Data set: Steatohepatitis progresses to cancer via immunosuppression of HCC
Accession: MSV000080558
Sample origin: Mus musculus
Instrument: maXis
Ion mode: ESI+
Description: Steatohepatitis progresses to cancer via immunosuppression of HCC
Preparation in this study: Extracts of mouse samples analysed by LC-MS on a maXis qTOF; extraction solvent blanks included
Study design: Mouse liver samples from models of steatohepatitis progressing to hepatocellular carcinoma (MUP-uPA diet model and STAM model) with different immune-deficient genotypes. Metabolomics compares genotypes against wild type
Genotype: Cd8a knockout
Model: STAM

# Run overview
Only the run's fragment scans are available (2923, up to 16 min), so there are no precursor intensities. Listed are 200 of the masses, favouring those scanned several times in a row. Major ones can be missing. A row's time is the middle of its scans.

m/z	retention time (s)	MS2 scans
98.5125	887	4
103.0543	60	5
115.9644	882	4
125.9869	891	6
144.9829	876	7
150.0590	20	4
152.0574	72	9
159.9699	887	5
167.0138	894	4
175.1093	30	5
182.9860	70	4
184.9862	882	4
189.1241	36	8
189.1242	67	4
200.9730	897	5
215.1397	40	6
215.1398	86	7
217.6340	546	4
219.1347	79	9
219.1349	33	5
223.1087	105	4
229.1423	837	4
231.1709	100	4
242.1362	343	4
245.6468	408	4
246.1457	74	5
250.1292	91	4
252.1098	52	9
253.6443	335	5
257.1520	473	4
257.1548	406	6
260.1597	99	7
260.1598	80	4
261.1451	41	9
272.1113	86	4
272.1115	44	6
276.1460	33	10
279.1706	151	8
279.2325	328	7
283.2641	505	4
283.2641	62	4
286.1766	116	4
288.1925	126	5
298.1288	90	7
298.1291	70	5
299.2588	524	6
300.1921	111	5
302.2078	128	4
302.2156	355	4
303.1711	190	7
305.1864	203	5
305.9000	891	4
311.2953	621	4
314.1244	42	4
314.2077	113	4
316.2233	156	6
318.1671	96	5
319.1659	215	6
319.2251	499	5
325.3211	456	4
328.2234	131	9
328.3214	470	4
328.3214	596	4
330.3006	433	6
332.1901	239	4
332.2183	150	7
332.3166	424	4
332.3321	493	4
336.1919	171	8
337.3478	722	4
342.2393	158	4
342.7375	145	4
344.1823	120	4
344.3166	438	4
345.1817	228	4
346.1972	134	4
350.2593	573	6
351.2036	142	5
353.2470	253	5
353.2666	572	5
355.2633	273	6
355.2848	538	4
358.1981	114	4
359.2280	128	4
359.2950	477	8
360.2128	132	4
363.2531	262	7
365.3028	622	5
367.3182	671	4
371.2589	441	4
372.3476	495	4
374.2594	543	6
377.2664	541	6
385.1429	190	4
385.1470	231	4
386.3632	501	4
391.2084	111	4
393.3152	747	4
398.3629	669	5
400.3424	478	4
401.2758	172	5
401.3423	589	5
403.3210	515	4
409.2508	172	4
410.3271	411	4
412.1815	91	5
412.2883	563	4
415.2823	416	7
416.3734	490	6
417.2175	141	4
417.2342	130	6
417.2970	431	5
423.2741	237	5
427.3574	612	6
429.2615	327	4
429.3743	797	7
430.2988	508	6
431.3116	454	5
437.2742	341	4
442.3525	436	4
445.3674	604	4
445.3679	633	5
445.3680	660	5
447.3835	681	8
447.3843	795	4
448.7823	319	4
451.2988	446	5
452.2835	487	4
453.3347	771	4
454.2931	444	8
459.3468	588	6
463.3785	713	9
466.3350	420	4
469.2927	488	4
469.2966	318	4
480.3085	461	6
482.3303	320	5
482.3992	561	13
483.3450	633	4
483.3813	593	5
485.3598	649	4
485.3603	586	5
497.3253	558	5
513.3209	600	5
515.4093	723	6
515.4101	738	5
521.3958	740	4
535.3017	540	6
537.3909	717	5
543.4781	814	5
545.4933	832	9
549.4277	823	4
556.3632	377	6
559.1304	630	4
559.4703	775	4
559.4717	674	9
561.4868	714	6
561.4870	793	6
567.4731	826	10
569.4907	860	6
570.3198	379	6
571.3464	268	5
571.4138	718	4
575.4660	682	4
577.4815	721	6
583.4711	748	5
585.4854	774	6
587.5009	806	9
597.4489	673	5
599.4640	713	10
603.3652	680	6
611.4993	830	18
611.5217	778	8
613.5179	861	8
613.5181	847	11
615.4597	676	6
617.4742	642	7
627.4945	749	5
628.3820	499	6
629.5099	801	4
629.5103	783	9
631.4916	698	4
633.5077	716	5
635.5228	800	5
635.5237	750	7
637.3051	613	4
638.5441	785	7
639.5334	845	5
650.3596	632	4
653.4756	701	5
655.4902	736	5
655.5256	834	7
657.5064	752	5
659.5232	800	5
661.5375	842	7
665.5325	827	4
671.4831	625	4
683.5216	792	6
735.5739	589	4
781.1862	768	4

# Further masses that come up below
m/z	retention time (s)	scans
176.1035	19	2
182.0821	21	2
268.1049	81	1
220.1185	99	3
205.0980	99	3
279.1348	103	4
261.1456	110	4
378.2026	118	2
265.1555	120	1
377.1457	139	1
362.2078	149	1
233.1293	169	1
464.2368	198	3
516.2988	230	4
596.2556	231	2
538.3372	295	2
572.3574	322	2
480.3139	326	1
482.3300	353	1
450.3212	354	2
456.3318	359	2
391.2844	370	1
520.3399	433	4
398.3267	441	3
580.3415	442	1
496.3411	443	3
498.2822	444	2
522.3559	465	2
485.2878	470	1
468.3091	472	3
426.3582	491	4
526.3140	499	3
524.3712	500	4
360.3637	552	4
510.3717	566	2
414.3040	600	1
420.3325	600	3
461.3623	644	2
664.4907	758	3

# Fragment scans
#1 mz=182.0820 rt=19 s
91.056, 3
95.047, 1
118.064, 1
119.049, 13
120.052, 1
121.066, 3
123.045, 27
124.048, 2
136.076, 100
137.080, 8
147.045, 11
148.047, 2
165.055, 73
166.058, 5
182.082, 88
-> The precursor loses H3N (ammonia) to 165.055, CH2O2 (formic acid (or H2O + CO)) to 136.076. Characteristic ions: 136.076 tyrosine immonium. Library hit: Tyrosine; C9H11NO3; [M+H]+; NC(Cc1ccc(O)cc1)C(=O)O. Compound class: Organic acids and derivatives / Carboxylic acids and derivatives.

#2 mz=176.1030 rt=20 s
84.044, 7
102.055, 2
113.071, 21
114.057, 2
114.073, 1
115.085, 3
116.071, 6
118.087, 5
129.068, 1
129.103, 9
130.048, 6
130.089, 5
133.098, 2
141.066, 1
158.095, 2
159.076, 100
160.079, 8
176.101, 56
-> Fragment formulas: 159.076 C6H11N2O3+, 113.071 C5H9N2O+. Tentative: Citrulline (C6H13N3O3, [M+H]+), OC(=O)C(N)CCCNC(N)=O, or a close isomer. Class: Carboxylic acids and derivatives.

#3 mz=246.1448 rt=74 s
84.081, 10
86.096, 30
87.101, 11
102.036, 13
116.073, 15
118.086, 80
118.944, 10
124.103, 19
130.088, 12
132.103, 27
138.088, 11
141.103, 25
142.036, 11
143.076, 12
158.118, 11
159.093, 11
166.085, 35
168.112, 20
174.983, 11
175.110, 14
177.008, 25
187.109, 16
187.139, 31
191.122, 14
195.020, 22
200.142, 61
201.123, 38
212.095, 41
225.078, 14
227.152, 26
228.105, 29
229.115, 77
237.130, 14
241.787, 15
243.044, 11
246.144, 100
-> Fragment formulas: 201.123 C9H17N2O3+, 118.086 C5H12NO2+. Likely Asparaginyl-Isoleucine, CCC(C)C(NC(=O)C(N)CC(N)=O)C(=O)O or a close isomer (C10H19N3O4, [M+H]+).

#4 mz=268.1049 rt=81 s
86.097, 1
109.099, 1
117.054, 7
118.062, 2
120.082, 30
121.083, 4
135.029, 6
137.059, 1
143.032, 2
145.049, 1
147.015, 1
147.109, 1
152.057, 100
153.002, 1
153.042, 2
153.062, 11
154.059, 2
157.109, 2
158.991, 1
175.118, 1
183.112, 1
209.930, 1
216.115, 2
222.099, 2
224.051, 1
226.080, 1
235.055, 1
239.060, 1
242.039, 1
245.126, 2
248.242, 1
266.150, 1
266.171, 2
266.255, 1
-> [M+H]+ of C10H13N5O4; best candidate, uncertain: 2'-Deoxyguanosine, N=c1nc(O)c2ncn(C3CC(O)C(CO)O3)c2[nH]1. Likely class: Purine nucleosides.
Structure candidates for C10H13N5O4 [M+H]+, most likely first:
  2'-Deoxyguanosine, N=c1nc(O)c2ncn(C3CC(O)C(CO)O3)c2[nH]1 58%
  Nc1nc(=O)c2ncn(C3OC(CO)CC3O)c2[nH]1 4%
  not listed 38%

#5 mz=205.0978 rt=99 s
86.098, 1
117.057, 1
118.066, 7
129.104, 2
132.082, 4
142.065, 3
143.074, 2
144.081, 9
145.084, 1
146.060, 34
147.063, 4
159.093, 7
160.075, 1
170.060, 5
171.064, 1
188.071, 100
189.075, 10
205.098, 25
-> Neutral losses: H3N (ammonia) to 188.071. C11H12N2O2, seen as [M+H]+. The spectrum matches Tryptophan, NC(Cc1c[nH]c2ccccc12)C(=O)O (MSI level 2). The isomer O=C(O)CNCc1c[nH]c2ccccc12 fits about as well. Class: Organoheterocyclic compounds > Indoles and derivatives.

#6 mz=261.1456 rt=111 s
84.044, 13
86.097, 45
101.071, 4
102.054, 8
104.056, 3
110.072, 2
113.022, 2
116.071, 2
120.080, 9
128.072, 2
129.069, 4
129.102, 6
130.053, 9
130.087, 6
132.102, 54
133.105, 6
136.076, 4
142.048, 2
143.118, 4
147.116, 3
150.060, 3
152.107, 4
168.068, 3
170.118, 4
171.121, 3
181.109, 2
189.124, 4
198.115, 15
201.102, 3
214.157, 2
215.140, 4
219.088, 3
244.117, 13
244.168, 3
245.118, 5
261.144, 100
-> The precursor loses C5H7NO3 (pyroglutamic acid) to 132.102. Characteristic ions: 86.097 leucine/isoleucine immonium. Level 3: C11H20N2O5 | [M+H]+ | gamma-Glutamylleucine or isomer | C(CC(N)C(=O)O)C(=O)NC(CC(C)C)C(=O)O. Belongs to Carboxylic acids and derivatives.

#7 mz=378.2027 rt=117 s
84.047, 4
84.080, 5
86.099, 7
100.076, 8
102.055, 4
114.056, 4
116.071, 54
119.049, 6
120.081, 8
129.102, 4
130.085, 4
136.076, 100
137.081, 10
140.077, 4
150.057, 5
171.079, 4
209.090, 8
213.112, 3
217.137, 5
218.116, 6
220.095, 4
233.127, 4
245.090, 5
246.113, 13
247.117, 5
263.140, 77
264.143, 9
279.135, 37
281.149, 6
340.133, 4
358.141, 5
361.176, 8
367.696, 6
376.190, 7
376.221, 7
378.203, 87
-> Fragments: 263.140 C14H19N2O3+, 136.076 C8H10NO+, 116.071 C5H10NO2+. [M+H]+ of C19H27N3O5; a weak lead is Val-Tyr-Pro, CC(C)C(N)C(=O)NC(Cc1ccc(O)cc1)C(=O)N1CCCC1C(=O)O or something close to it. Likely class: Carboxylic acids and derivatives.
Structure candidates for C19H27N3O5 [M+H]+, most likely first:
  Val-Tyr-Pro, CC(C)C(N)C(=O)NC(Cc1ccc(O)cc1)C(=O)N1CCCC1C(=O)O 13%
  NCCCCC(=O)NC(Cc1ccc(O)cc1)C(=O)N1CCCC1C(=O)O (in silico) 11%
  Tyr-Val-Pro, CC(C)C(NC(=O)C(N)Cc1ccc(O)cc1)C(=O)N1CCCC1C(=O)O 7%
  not listed 69%

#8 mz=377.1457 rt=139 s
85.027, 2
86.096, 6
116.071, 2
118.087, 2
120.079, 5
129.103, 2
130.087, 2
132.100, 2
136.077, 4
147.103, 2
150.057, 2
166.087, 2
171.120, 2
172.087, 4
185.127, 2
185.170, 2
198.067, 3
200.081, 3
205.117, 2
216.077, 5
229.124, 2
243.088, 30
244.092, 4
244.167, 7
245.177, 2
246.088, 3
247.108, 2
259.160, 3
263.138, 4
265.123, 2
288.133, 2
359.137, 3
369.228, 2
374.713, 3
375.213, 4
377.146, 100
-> Fragments: 216.077 C11H10N3O2+, 86.096 C5H12N+. [M+H]+ of C17H20N4O6; best candidate, uncertain: Riboflavin, Cc1cc2nc3c(=O)[nH]c(=O)nc-3n(CC(O)C(O)C(O)CO)c2cc1C. Likely class: Pteridines and derivatives.
Structure candidates for C17H20N4O6 [M+H]+, most likely first:
  Riboflavin, Cc1cc2nc3c(=O)[nH]c(=O)nc-3n(CC(O)C(O)C(O)CO)c2cc1C 59%
  Cc1cc2nc(-c3nnco3)c(=O)n(CC(O)C(O)C(O)CO)c2cc1C 10%
  Cc1cc2nc3[nH]c(=O)n(CC(O)C(O)C(O)CO)c(=O)c3nc2cc1C 10%
  Cc1cccc2c1nc1c(=O)n(C)c(=O)nc-1n2CC(O)C(O)C(O)CO 5%
  not listed 16%

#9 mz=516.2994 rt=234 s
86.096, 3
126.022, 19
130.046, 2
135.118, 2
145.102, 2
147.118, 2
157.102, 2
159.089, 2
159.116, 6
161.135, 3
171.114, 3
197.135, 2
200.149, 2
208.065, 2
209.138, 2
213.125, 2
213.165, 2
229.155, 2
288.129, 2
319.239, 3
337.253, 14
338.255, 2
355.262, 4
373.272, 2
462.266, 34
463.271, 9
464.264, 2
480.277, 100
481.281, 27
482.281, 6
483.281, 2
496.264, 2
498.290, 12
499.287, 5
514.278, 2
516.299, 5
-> Neutral losses: H2O (water) to 498.290, H4O2 (two waters) to 480.277. [M+H]+ of taurohyocholic acid (C26H45NO7S); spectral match. CC(CCC(=O)NCCS(=O)(=O)O)C1CCC2C3C(O)C(O)C4CC(O)CCC4(C)C3CCC12C. Belongs to Lipids and lipid-like molecules / Steroids and steroid derivatives.

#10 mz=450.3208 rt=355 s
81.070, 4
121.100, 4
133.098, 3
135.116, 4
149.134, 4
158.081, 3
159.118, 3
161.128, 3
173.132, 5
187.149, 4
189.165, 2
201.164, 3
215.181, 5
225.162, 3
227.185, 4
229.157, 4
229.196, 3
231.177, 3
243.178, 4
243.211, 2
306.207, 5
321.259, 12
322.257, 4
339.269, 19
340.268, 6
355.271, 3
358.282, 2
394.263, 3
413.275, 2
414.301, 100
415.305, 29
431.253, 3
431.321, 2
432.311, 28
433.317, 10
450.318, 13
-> Peaks explained: 432.311 C26H42NO4+, 414.301 C26H40NO3+, 339.269 C24H35O+, 321.259 C24H33+, 229.157 C16H21O+, 173.132 C13H17+. Tentative: Glycoursodeoxycholic acid (C26H43NO5, [M+H]+), CC(CCC(=O)NCC(=O)O)C1CCC2C3C(O)CC4CC(O)CCC4(C)C3CCC12C, or a close isomer. The spectrum does not separate it from Glycohyodeoxycholic acid (CC(CCC(=O)NCC(=O)O)C1CCC2C3CC(O)C4CC(O)CCC4(C)C3CCC12C). Compound class: Lipids and lipid-like molecules / Steroids and steroid derivatives.

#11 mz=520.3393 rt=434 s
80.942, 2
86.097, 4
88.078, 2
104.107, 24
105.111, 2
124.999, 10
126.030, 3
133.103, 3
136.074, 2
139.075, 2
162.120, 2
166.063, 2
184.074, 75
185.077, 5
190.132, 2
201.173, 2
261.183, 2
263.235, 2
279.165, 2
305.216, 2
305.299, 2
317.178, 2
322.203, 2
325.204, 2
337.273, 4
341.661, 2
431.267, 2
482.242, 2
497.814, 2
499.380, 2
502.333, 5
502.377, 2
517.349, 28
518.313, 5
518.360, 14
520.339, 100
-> Assigned ions: 337.273 C21H37O3+, 184.074 C5H15NO4P+, 124.999 C2H6O4P+, 104.107 C5H14NO+. Lipid: LPC 18:2 (C26H50NO7P, [M+H]+).

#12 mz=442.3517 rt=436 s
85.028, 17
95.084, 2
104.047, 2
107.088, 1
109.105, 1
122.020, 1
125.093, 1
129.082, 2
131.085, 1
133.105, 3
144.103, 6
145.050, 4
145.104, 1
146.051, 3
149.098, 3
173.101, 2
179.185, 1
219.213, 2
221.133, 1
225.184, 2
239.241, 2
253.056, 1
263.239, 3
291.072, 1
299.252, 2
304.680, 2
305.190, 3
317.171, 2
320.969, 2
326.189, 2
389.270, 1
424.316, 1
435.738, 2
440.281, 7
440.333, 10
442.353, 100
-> Assigned product ions: 144.103 C7H14NO2+, 85.028 C4H5O2+. Fragments are those of a acylcarnitine. Mass fits CAR 18:1;O, C25H47NO5, as [M+H]+.

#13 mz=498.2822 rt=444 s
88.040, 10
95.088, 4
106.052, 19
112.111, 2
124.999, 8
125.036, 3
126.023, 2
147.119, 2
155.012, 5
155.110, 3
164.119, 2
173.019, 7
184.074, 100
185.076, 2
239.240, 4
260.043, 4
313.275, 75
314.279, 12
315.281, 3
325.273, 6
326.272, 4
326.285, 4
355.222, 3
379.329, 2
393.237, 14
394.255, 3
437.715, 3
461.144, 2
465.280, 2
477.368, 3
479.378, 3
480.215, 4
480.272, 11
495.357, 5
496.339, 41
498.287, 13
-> Fragments: 480.272 C22H43NO8P+, 313.275 C19H37O3+, 184.074 C5H15NO4P+, 124.999 C2H6O4P+. A weak lead: LPS 16:0, C22H44NO9P, [M+H]+.

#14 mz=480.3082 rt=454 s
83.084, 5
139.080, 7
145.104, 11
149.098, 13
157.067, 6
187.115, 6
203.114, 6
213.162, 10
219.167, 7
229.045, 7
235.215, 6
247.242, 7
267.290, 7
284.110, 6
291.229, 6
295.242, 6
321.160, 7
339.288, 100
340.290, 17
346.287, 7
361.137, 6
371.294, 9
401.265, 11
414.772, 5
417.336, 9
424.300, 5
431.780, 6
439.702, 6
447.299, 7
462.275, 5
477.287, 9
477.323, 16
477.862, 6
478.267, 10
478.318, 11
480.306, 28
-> Fragment formulas: 401.265 C18H42O7P+, 339.288 C21H39O3+, 295.242 C22H31+, 247.242 C18H31+. Level 3: LPE 18:1 | C23H46NO7P | [M+H]+. The chain is known only by its carbons and double bonds.

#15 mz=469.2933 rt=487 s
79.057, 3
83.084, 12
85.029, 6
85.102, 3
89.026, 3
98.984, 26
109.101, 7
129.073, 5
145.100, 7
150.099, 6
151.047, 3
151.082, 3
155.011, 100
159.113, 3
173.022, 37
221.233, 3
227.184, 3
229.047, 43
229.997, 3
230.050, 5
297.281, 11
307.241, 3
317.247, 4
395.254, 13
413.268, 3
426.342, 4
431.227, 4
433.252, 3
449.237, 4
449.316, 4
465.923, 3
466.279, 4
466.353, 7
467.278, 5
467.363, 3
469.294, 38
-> Fragment formulas: 229.047 C6H14O7P+, 155.011 C3H8O5P+, 98.984 H4O4P+. Probably LPG O-16:1, C22H45O8P, as [M+H]+.

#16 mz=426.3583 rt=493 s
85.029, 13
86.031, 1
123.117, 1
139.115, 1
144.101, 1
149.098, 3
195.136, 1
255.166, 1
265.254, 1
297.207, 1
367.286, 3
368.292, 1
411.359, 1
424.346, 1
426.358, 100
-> Assigned ions: 144.101 C7H14NO2+, 85.029 C4H5O2+. CAR 18:1, C25H47NO4, [M+H]+; acylcarnitine by its class-specific fragments.

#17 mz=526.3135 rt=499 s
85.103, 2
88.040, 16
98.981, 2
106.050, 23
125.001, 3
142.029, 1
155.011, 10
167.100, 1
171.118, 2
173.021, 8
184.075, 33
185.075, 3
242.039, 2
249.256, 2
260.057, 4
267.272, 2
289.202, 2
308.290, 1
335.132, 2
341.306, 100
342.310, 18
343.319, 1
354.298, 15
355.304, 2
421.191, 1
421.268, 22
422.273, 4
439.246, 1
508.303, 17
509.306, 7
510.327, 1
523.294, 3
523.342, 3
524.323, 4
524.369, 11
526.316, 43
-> Fragment formulas: 341.306 C21H41O3+, 184.075 C12H10NO+, 106.050 C3H8NO3+. Probably LPS 18:0, C24H48NO9P, as [M+H]+.

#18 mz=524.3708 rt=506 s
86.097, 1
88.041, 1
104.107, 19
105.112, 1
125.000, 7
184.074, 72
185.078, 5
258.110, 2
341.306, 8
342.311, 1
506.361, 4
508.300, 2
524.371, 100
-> Fragment formulas: 506.361 C26H53NO6P+, 341.306 C21H41O3+, 125.000 C2H6O4P+, 104.107 C5H14NO+. Fragments are those of a lysophosphatidylcholine. Mass fits LPC 18:0, C26H54NO7P, as [M+H]+. Branching and the place of the chain on the backbone are not determined.

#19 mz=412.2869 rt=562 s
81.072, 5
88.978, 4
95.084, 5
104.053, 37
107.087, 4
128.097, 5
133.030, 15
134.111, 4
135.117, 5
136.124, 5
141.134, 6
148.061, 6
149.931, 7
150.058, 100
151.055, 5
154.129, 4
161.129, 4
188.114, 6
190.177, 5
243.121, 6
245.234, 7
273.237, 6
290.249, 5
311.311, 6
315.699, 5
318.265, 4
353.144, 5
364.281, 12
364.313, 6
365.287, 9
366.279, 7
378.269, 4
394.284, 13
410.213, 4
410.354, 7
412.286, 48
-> Assigned product ions: 150.058 C5H12NO2S+, 135.117 C10H15+, 104.053 C4H10NS+. Probably FA 18:2 amide of methionine, C23H41NO3S, as [M+H]+.

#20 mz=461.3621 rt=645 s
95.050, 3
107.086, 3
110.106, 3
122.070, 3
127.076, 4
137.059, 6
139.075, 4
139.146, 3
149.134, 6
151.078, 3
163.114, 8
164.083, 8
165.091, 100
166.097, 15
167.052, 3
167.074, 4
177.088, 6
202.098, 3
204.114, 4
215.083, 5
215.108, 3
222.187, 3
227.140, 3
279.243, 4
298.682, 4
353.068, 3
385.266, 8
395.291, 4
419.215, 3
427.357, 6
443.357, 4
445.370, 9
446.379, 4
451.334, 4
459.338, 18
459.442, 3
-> Fragment formulas: 165.091 C10H13O2+, 139.075 C8H11O2+, 137.059 C8H9O2+. [M+H]+ of C29H48O4; a weak lead is 13'-carboxy-alpha-tocopherol, Cc1c(C)c2c(c(C)c1O)CCC(C)(CCCC(C)CCCC(C)CCCC(C)C(=O)O)O2 or something close to it. Likely class: Prenol lipids.

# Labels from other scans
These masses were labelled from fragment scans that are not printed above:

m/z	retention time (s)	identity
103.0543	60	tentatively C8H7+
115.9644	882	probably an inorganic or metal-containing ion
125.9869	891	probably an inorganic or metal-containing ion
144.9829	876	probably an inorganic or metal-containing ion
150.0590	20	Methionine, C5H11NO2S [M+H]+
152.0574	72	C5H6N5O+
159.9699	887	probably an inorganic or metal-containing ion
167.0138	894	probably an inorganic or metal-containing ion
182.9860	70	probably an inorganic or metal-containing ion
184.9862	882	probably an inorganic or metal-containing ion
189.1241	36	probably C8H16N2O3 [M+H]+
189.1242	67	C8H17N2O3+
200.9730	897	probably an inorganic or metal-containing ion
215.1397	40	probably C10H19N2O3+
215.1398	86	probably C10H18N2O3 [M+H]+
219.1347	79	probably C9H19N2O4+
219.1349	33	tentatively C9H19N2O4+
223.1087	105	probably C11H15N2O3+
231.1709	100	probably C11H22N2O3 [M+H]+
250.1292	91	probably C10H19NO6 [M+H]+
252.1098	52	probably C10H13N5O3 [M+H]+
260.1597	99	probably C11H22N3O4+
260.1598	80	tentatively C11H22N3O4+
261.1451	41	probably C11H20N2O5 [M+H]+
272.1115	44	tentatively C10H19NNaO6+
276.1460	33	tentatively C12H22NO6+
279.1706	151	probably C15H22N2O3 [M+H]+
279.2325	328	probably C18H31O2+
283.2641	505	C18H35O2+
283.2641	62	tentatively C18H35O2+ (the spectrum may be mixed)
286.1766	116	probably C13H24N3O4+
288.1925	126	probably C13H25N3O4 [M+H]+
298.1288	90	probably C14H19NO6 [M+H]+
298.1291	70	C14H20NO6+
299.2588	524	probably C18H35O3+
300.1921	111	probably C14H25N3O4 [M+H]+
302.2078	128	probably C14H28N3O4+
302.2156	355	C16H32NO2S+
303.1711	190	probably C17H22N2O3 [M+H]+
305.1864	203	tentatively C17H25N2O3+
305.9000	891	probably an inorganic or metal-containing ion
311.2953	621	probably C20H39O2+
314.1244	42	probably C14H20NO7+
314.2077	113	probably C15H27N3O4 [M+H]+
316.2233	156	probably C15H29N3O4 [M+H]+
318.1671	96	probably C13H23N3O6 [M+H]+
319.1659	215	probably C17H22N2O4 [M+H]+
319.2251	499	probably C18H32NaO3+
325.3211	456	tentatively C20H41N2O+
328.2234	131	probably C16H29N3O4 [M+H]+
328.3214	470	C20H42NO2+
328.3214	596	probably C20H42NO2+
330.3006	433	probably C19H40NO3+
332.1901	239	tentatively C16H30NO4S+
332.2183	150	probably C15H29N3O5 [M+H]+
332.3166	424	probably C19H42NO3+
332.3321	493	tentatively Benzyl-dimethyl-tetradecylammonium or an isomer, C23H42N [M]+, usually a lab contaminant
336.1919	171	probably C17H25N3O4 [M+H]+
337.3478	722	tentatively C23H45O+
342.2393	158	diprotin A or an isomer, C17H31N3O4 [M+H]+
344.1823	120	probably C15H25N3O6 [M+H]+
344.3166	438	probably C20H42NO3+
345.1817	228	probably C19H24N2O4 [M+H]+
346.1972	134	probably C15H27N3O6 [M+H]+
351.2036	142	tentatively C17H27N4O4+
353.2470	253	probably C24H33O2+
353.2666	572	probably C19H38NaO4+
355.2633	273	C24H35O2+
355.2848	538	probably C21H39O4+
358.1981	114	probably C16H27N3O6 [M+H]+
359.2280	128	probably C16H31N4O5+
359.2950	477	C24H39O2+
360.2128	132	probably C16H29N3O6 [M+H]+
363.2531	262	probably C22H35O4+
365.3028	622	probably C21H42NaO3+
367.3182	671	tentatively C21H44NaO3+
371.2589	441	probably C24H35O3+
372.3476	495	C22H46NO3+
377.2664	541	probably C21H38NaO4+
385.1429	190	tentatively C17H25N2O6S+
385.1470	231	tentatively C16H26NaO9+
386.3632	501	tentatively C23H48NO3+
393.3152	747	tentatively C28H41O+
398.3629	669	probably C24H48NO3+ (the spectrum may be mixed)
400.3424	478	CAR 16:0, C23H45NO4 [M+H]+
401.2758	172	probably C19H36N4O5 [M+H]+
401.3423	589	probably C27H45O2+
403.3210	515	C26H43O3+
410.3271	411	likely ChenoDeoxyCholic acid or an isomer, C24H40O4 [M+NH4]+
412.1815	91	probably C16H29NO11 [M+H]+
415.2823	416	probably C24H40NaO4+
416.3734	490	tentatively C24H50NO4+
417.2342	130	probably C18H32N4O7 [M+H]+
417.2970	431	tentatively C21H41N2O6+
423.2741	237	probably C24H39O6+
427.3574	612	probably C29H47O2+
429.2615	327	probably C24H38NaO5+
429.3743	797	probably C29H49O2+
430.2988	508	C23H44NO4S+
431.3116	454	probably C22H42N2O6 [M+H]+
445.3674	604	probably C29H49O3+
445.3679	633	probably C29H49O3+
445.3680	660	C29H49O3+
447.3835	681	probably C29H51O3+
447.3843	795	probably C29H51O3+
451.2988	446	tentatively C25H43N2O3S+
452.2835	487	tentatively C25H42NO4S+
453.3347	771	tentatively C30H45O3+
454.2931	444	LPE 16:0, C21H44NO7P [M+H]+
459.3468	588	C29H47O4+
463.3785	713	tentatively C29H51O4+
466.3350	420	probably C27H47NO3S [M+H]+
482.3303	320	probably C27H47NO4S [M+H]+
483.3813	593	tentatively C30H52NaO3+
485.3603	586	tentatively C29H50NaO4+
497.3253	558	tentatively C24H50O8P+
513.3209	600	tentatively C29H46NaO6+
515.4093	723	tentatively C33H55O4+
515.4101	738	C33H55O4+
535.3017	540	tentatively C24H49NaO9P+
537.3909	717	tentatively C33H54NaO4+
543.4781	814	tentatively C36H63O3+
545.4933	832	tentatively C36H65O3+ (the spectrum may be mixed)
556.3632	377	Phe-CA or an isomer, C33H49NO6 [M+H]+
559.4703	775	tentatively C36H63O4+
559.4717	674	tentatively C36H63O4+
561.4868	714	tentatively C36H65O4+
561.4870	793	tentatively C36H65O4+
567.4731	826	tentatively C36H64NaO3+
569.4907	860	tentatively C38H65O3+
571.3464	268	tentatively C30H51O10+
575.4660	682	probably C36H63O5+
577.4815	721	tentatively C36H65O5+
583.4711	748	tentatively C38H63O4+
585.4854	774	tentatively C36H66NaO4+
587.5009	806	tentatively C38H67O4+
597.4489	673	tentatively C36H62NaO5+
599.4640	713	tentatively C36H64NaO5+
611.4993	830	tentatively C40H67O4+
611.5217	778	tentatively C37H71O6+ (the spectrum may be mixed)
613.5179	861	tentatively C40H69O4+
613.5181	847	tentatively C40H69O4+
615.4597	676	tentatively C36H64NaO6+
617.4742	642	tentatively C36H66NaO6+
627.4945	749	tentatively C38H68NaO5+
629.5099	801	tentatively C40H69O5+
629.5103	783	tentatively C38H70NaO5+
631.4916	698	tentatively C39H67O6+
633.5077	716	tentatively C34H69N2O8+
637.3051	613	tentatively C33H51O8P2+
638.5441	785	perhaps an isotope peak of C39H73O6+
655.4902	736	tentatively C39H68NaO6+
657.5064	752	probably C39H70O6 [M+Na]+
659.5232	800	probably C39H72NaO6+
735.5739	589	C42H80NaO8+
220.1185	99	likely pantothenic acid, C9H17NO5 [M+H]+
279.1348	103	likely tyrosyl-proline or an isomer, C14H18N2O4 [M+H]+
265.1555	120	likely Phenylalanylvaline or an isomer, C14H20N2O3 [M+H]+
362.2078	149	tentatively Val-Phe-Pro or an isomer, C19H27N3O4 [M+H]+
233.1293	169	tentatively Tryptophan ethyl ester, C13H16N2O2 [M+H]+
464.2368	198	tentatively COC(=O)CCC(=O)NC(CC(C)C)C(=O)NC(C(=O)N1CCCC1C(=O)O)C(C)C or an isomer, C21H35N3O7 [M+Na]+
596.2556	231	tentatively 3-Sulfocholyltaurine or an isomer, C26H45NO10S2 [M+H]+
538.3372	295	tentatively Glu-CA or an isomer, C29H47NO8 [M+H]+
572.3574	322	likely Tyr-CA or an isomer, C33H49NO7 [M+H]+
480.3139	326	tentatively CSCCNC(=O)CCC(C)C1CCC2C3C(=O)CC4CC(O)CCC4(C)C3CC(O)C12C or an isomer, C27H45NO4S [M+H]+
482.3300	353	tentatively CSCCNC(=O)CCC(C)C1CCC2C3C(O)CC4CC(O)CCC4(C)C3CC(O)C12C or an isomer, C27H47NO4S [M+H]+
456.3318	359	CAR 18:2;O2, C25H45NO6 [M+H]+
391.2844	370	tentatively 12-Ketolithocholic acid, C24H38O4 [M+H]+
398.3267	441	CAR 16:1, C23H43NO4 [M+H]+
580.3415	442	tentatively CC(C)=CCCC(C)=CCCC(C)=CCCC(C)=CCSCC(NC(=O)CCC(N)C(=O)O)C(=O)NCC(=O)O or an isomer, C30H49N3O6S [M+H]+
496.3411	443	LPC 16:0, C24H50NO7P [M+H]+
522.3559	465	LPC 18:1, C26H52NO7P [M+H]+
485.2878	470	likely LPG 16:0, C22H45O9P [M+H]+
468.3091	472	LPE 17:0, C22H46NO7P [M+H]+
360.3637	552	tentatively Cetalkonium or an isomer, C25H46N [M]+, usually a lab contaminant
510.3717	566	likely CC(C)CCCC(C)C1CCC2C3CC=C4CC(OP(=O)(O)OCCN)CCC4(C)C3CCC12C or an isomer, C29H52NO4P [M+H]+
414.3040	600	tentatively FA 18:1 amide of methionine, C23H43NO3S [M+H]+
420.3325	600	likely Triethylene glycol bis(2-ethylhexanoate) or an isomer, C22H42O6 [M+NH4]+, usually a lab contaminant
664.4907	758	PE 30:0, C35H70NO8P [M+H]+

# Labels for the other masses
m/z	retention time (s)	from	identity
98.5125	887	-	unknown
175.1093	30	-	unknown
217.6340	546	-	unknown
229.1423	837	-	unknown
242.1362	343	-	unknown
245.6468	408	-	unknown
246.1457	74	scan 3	likely Asparaginyl-Isoleucine or an isomer, C10H19N3O4 [M+H]+
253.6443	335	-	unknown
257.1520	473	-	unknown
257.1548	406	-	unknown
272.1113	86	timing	probably [M+Na]+ of the molecule that gives 250.1292 (C10H19NO6)
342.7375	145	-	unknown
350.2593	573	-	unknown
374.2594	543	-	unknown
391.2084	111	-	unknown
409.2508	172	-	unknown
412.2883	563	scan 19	likely FA 18:2 amide of methionine, C23H41NO3S [M+H]+
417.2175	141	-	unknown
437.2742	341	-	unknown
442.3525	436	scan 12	CAR 18:1;O, C25H47NO5 [M+H]+
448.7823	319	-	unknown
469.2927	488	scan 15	likely LPG O-16:1, C22H45O8P [M+H]+
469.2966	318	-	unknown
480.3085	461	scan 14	LPE 18:1, C23H46NO7P [M+H]+
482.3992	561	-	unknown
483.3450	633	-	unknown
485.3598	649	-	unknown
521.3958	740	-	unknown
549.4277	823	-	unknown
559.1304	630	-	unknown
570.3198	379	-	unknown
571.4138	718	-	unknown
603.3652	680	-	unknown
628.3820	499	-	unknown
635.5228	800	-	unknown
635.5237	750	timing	probably [M+H]+ of the molecule that gives 657.5064 (C39H70O6)
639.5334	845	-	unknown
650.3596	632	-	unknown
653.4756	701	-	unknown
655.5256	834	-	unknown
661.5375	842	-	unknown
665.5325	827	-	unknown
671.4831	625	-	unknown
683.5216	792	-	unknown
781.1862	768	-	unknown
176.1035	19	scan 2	tentatively Citrulline or an isomer, C6H13N3O3 [M+H]+
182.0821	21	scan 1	putatively Tyrosine, C9H11NO3 [M+H]+
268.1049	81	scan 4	tentatively 2'-Deoxyguanosine, C10H13N5O4 [M+H]+
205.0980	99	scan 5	putatively Tryptophan or an isomer, C11H12N2O2 [M+H]+
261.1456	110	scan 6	tentatively gamma-Glutamylleucine or an isomer, C11H20N2O5 [M+H]+
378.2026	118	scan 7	tentatively Val-Tyr-Pro or an isomer, C19H27N3O5 [M+H]+
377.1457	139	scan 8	tentatively Riboflavin, C17H20N4O6 [M+H]+
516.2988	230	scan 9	putatively taurohyocholic acid, C26H45NO7S [M+H]+
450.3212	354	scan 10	tentatively Glycoursodeoxycholic acid or an isomer, C26H43NO5 [M+H]+
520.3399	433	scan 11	LPC 18:2, C26H50NO7P [M+H]+
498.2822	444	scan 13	tentatively LPS 16:0, C22H44NO9P [M+H]+
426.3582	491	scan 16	CAR 18:1, C25H47NO4 [M+H]+
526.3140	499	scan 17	likely LPS 18:0, C24H48NO9P [M+H]+
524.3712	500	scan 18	LPC 18:0, C26H54NO7P [M+H]+
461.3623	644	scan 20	tentatively 13'-carboxy-alpha-tocopherol or an isomer, C29H48O4 [M+H]+

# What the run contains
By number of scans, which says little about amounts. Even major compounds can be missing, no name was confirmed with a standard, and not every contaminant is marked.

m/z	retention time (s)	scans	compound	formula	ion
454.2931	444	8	LPE 16:0	C21H44NO7P	[M+H]+
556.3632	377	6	Phe-CA or an isomer	C33H49NO6	[M+H]+
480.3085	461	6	LPE 18:1	C23H46NO7P	[M+H]+
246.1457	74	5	likely Asparaginyl-Isoleucine or an isomer	C10H19N3O4	[M+H]+
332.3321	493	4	tentatively Benzyl-dimethyl-tetradecylammonium or an isomer, usually a lab contaminant	C23H42N	[M]+
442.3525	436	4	CAR 18:1;O	C25H47NO5	[M+H]+
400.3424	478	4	CAR 16:0	C23H45NO4	[M+H]+
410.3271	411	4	likely ChenoDeoxyCholic acid or an isomer	C24H40O4	[M+NH4]+
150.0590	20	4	Methionine	C5H11NO2S	[M+H]+
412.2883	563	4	likely FA 18:2 amide of methionine	C23H41NO3S	[M+H]+
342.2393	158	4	diprotin A or an isomer	C17H31N3O4	[M+H]+
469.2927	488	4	likely LPG O-16:1	C22H45O8P	[M+H]+
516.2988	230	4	putatively taurohyocholic acid	C26H45NO7S	[M+H]+
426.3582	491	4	CAR 18:1	C25H47NO4	[M+H]+
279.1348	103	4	likely tyrosyl-proline or an isomer	C14H18N2O4	[M+H]+
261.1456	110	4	tentatively gamma-Glutamylleucine or an isomer	C11H20N2O5	[M+H]+
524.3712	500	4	LPC 18:0	C26H54NO7P	[M+H]+
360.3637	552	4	tentatively Cetalkonium or an isomer, usually a lab contaminant	C25H46N	[M]+
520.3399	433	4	LPC 18:2	C26H50NO7P	[M+H]+
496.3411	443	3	LPC 16:0	C24H50NO7P	[M+H]+
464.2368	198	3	tentatively COC(=O)CCC(=O)NC(CC(C)C)C(=O)NC(C(=O)N1CCCC1C(=O)O)C(C)C or an isomer	C21H35N3O7	[M+Na]+
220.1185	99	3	likely pantothenic acid	C9H17NO5	[M+H]+
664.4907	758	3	PE 30:0	C35H70NO8P	[M+H]+
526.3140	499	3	likely LPS 18:0	C24H48NO9P	[M+H]+
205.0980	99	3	putatively Tryptophan or an isomer	C11H12N2O2	[M+H]+
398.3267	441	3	CAR 16:1	C23H43NO4	[M+H]+
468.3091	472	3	LPE 17:0	C22H46NO7P	[M+H]+
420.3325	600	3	likely Triethylene glycol bis(2-ethylhexanoate) or an isomer, usually a lab contaminant	C22H42O6	[M+NH4]+
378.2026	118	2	tentatively Val-Tyr-Pro or an isomer	C19H27N3O5	[M+H]+
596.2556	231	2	tentatively 3-Sulfocholyltaurine or an isomer	C26H45NO10S2	[M+H]+
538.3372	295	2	tentatively Glu-CA or an isomer	C29H47NO8	[M+H]+
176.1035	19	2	tentatively Citrulline or an isomer	C6H13N3O3	[M+H]+
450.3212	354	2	tentatively Glycoursodeoxycholic acid or an isomer	C26H43NO5	[M+H]+
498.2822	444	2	tentatively LPS 16:0	C22H44NO9P	[M+H]+
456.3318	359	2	CAR 18:2;O2	C25H45NO6	[M+H]+
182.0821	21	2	putatively Tyrosine	C9H11NO3	[M+H]+
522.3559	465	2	LPC 18:1	C26H52NO7P	[M+H]+
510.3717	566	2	likely CC(C)CCCC(C)C1CCC2C3CC=C4CC(OP(=O)(O)OCCN)CCC4(C)C3CCC12C or an isomer	C29H52NO4P	[M+H]+
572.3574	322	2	likely Tyr-CA or an isomer	C33H49NO7	[M+H]+
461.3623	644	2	tentatively 13'-carboxy-alpha-tocopherol or an isomer	C29H48O4	[M+H]+
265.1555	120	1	likely Phenylalanylvaline or an isomer	C14H20N2O3	[M+H]+
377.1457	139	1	tentatively Riboflavin	C17H20N4O6	[M+H]+
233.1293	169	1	tentatively Tryptophan ethyl ester	C13H16N2O2	[M+H]+
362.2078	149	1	tentatively Val-Phe-Pro or an isomer	C19H27N3O4	[M+H]+
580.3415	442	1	tentatively CC(C)=CCCC(C)=CCCC(C)=CCCC(C)=CCSCC(NC(=O)CCC(N)C(=O)O)C(=O)NCC(=O)O or an isomer	C30H49N3O6S	[M+H]+
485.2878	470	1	likely LPG 16:0	C22H45O9P	[M+H]+
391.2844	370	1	tentatively 12-Ketolithocholic acid	C24H38O4	[M+H]+
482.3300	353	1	tentatively CSCCNC(=O)CCC(C)C1CCC2C3C(O)CC4CC(O)CCC4(C)C3CC(O)C12C or an isomer	C27H47NO4S	[M+H]+
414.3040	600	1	tentatively FA 18:1 amide of methionine	C23H43NO3S	[M+H]+
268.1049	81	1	tentatively 2'-Deoxyguanosine	C10H13N5O4	[M+H]+
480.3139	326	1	tentatively CSCCNC(=O)CCC(C)C1CCC2C3C(=O)CC4CC(O)CCC4(C)C3CC(O)C12C or an isomer	C27H45NO4S	[M+H]+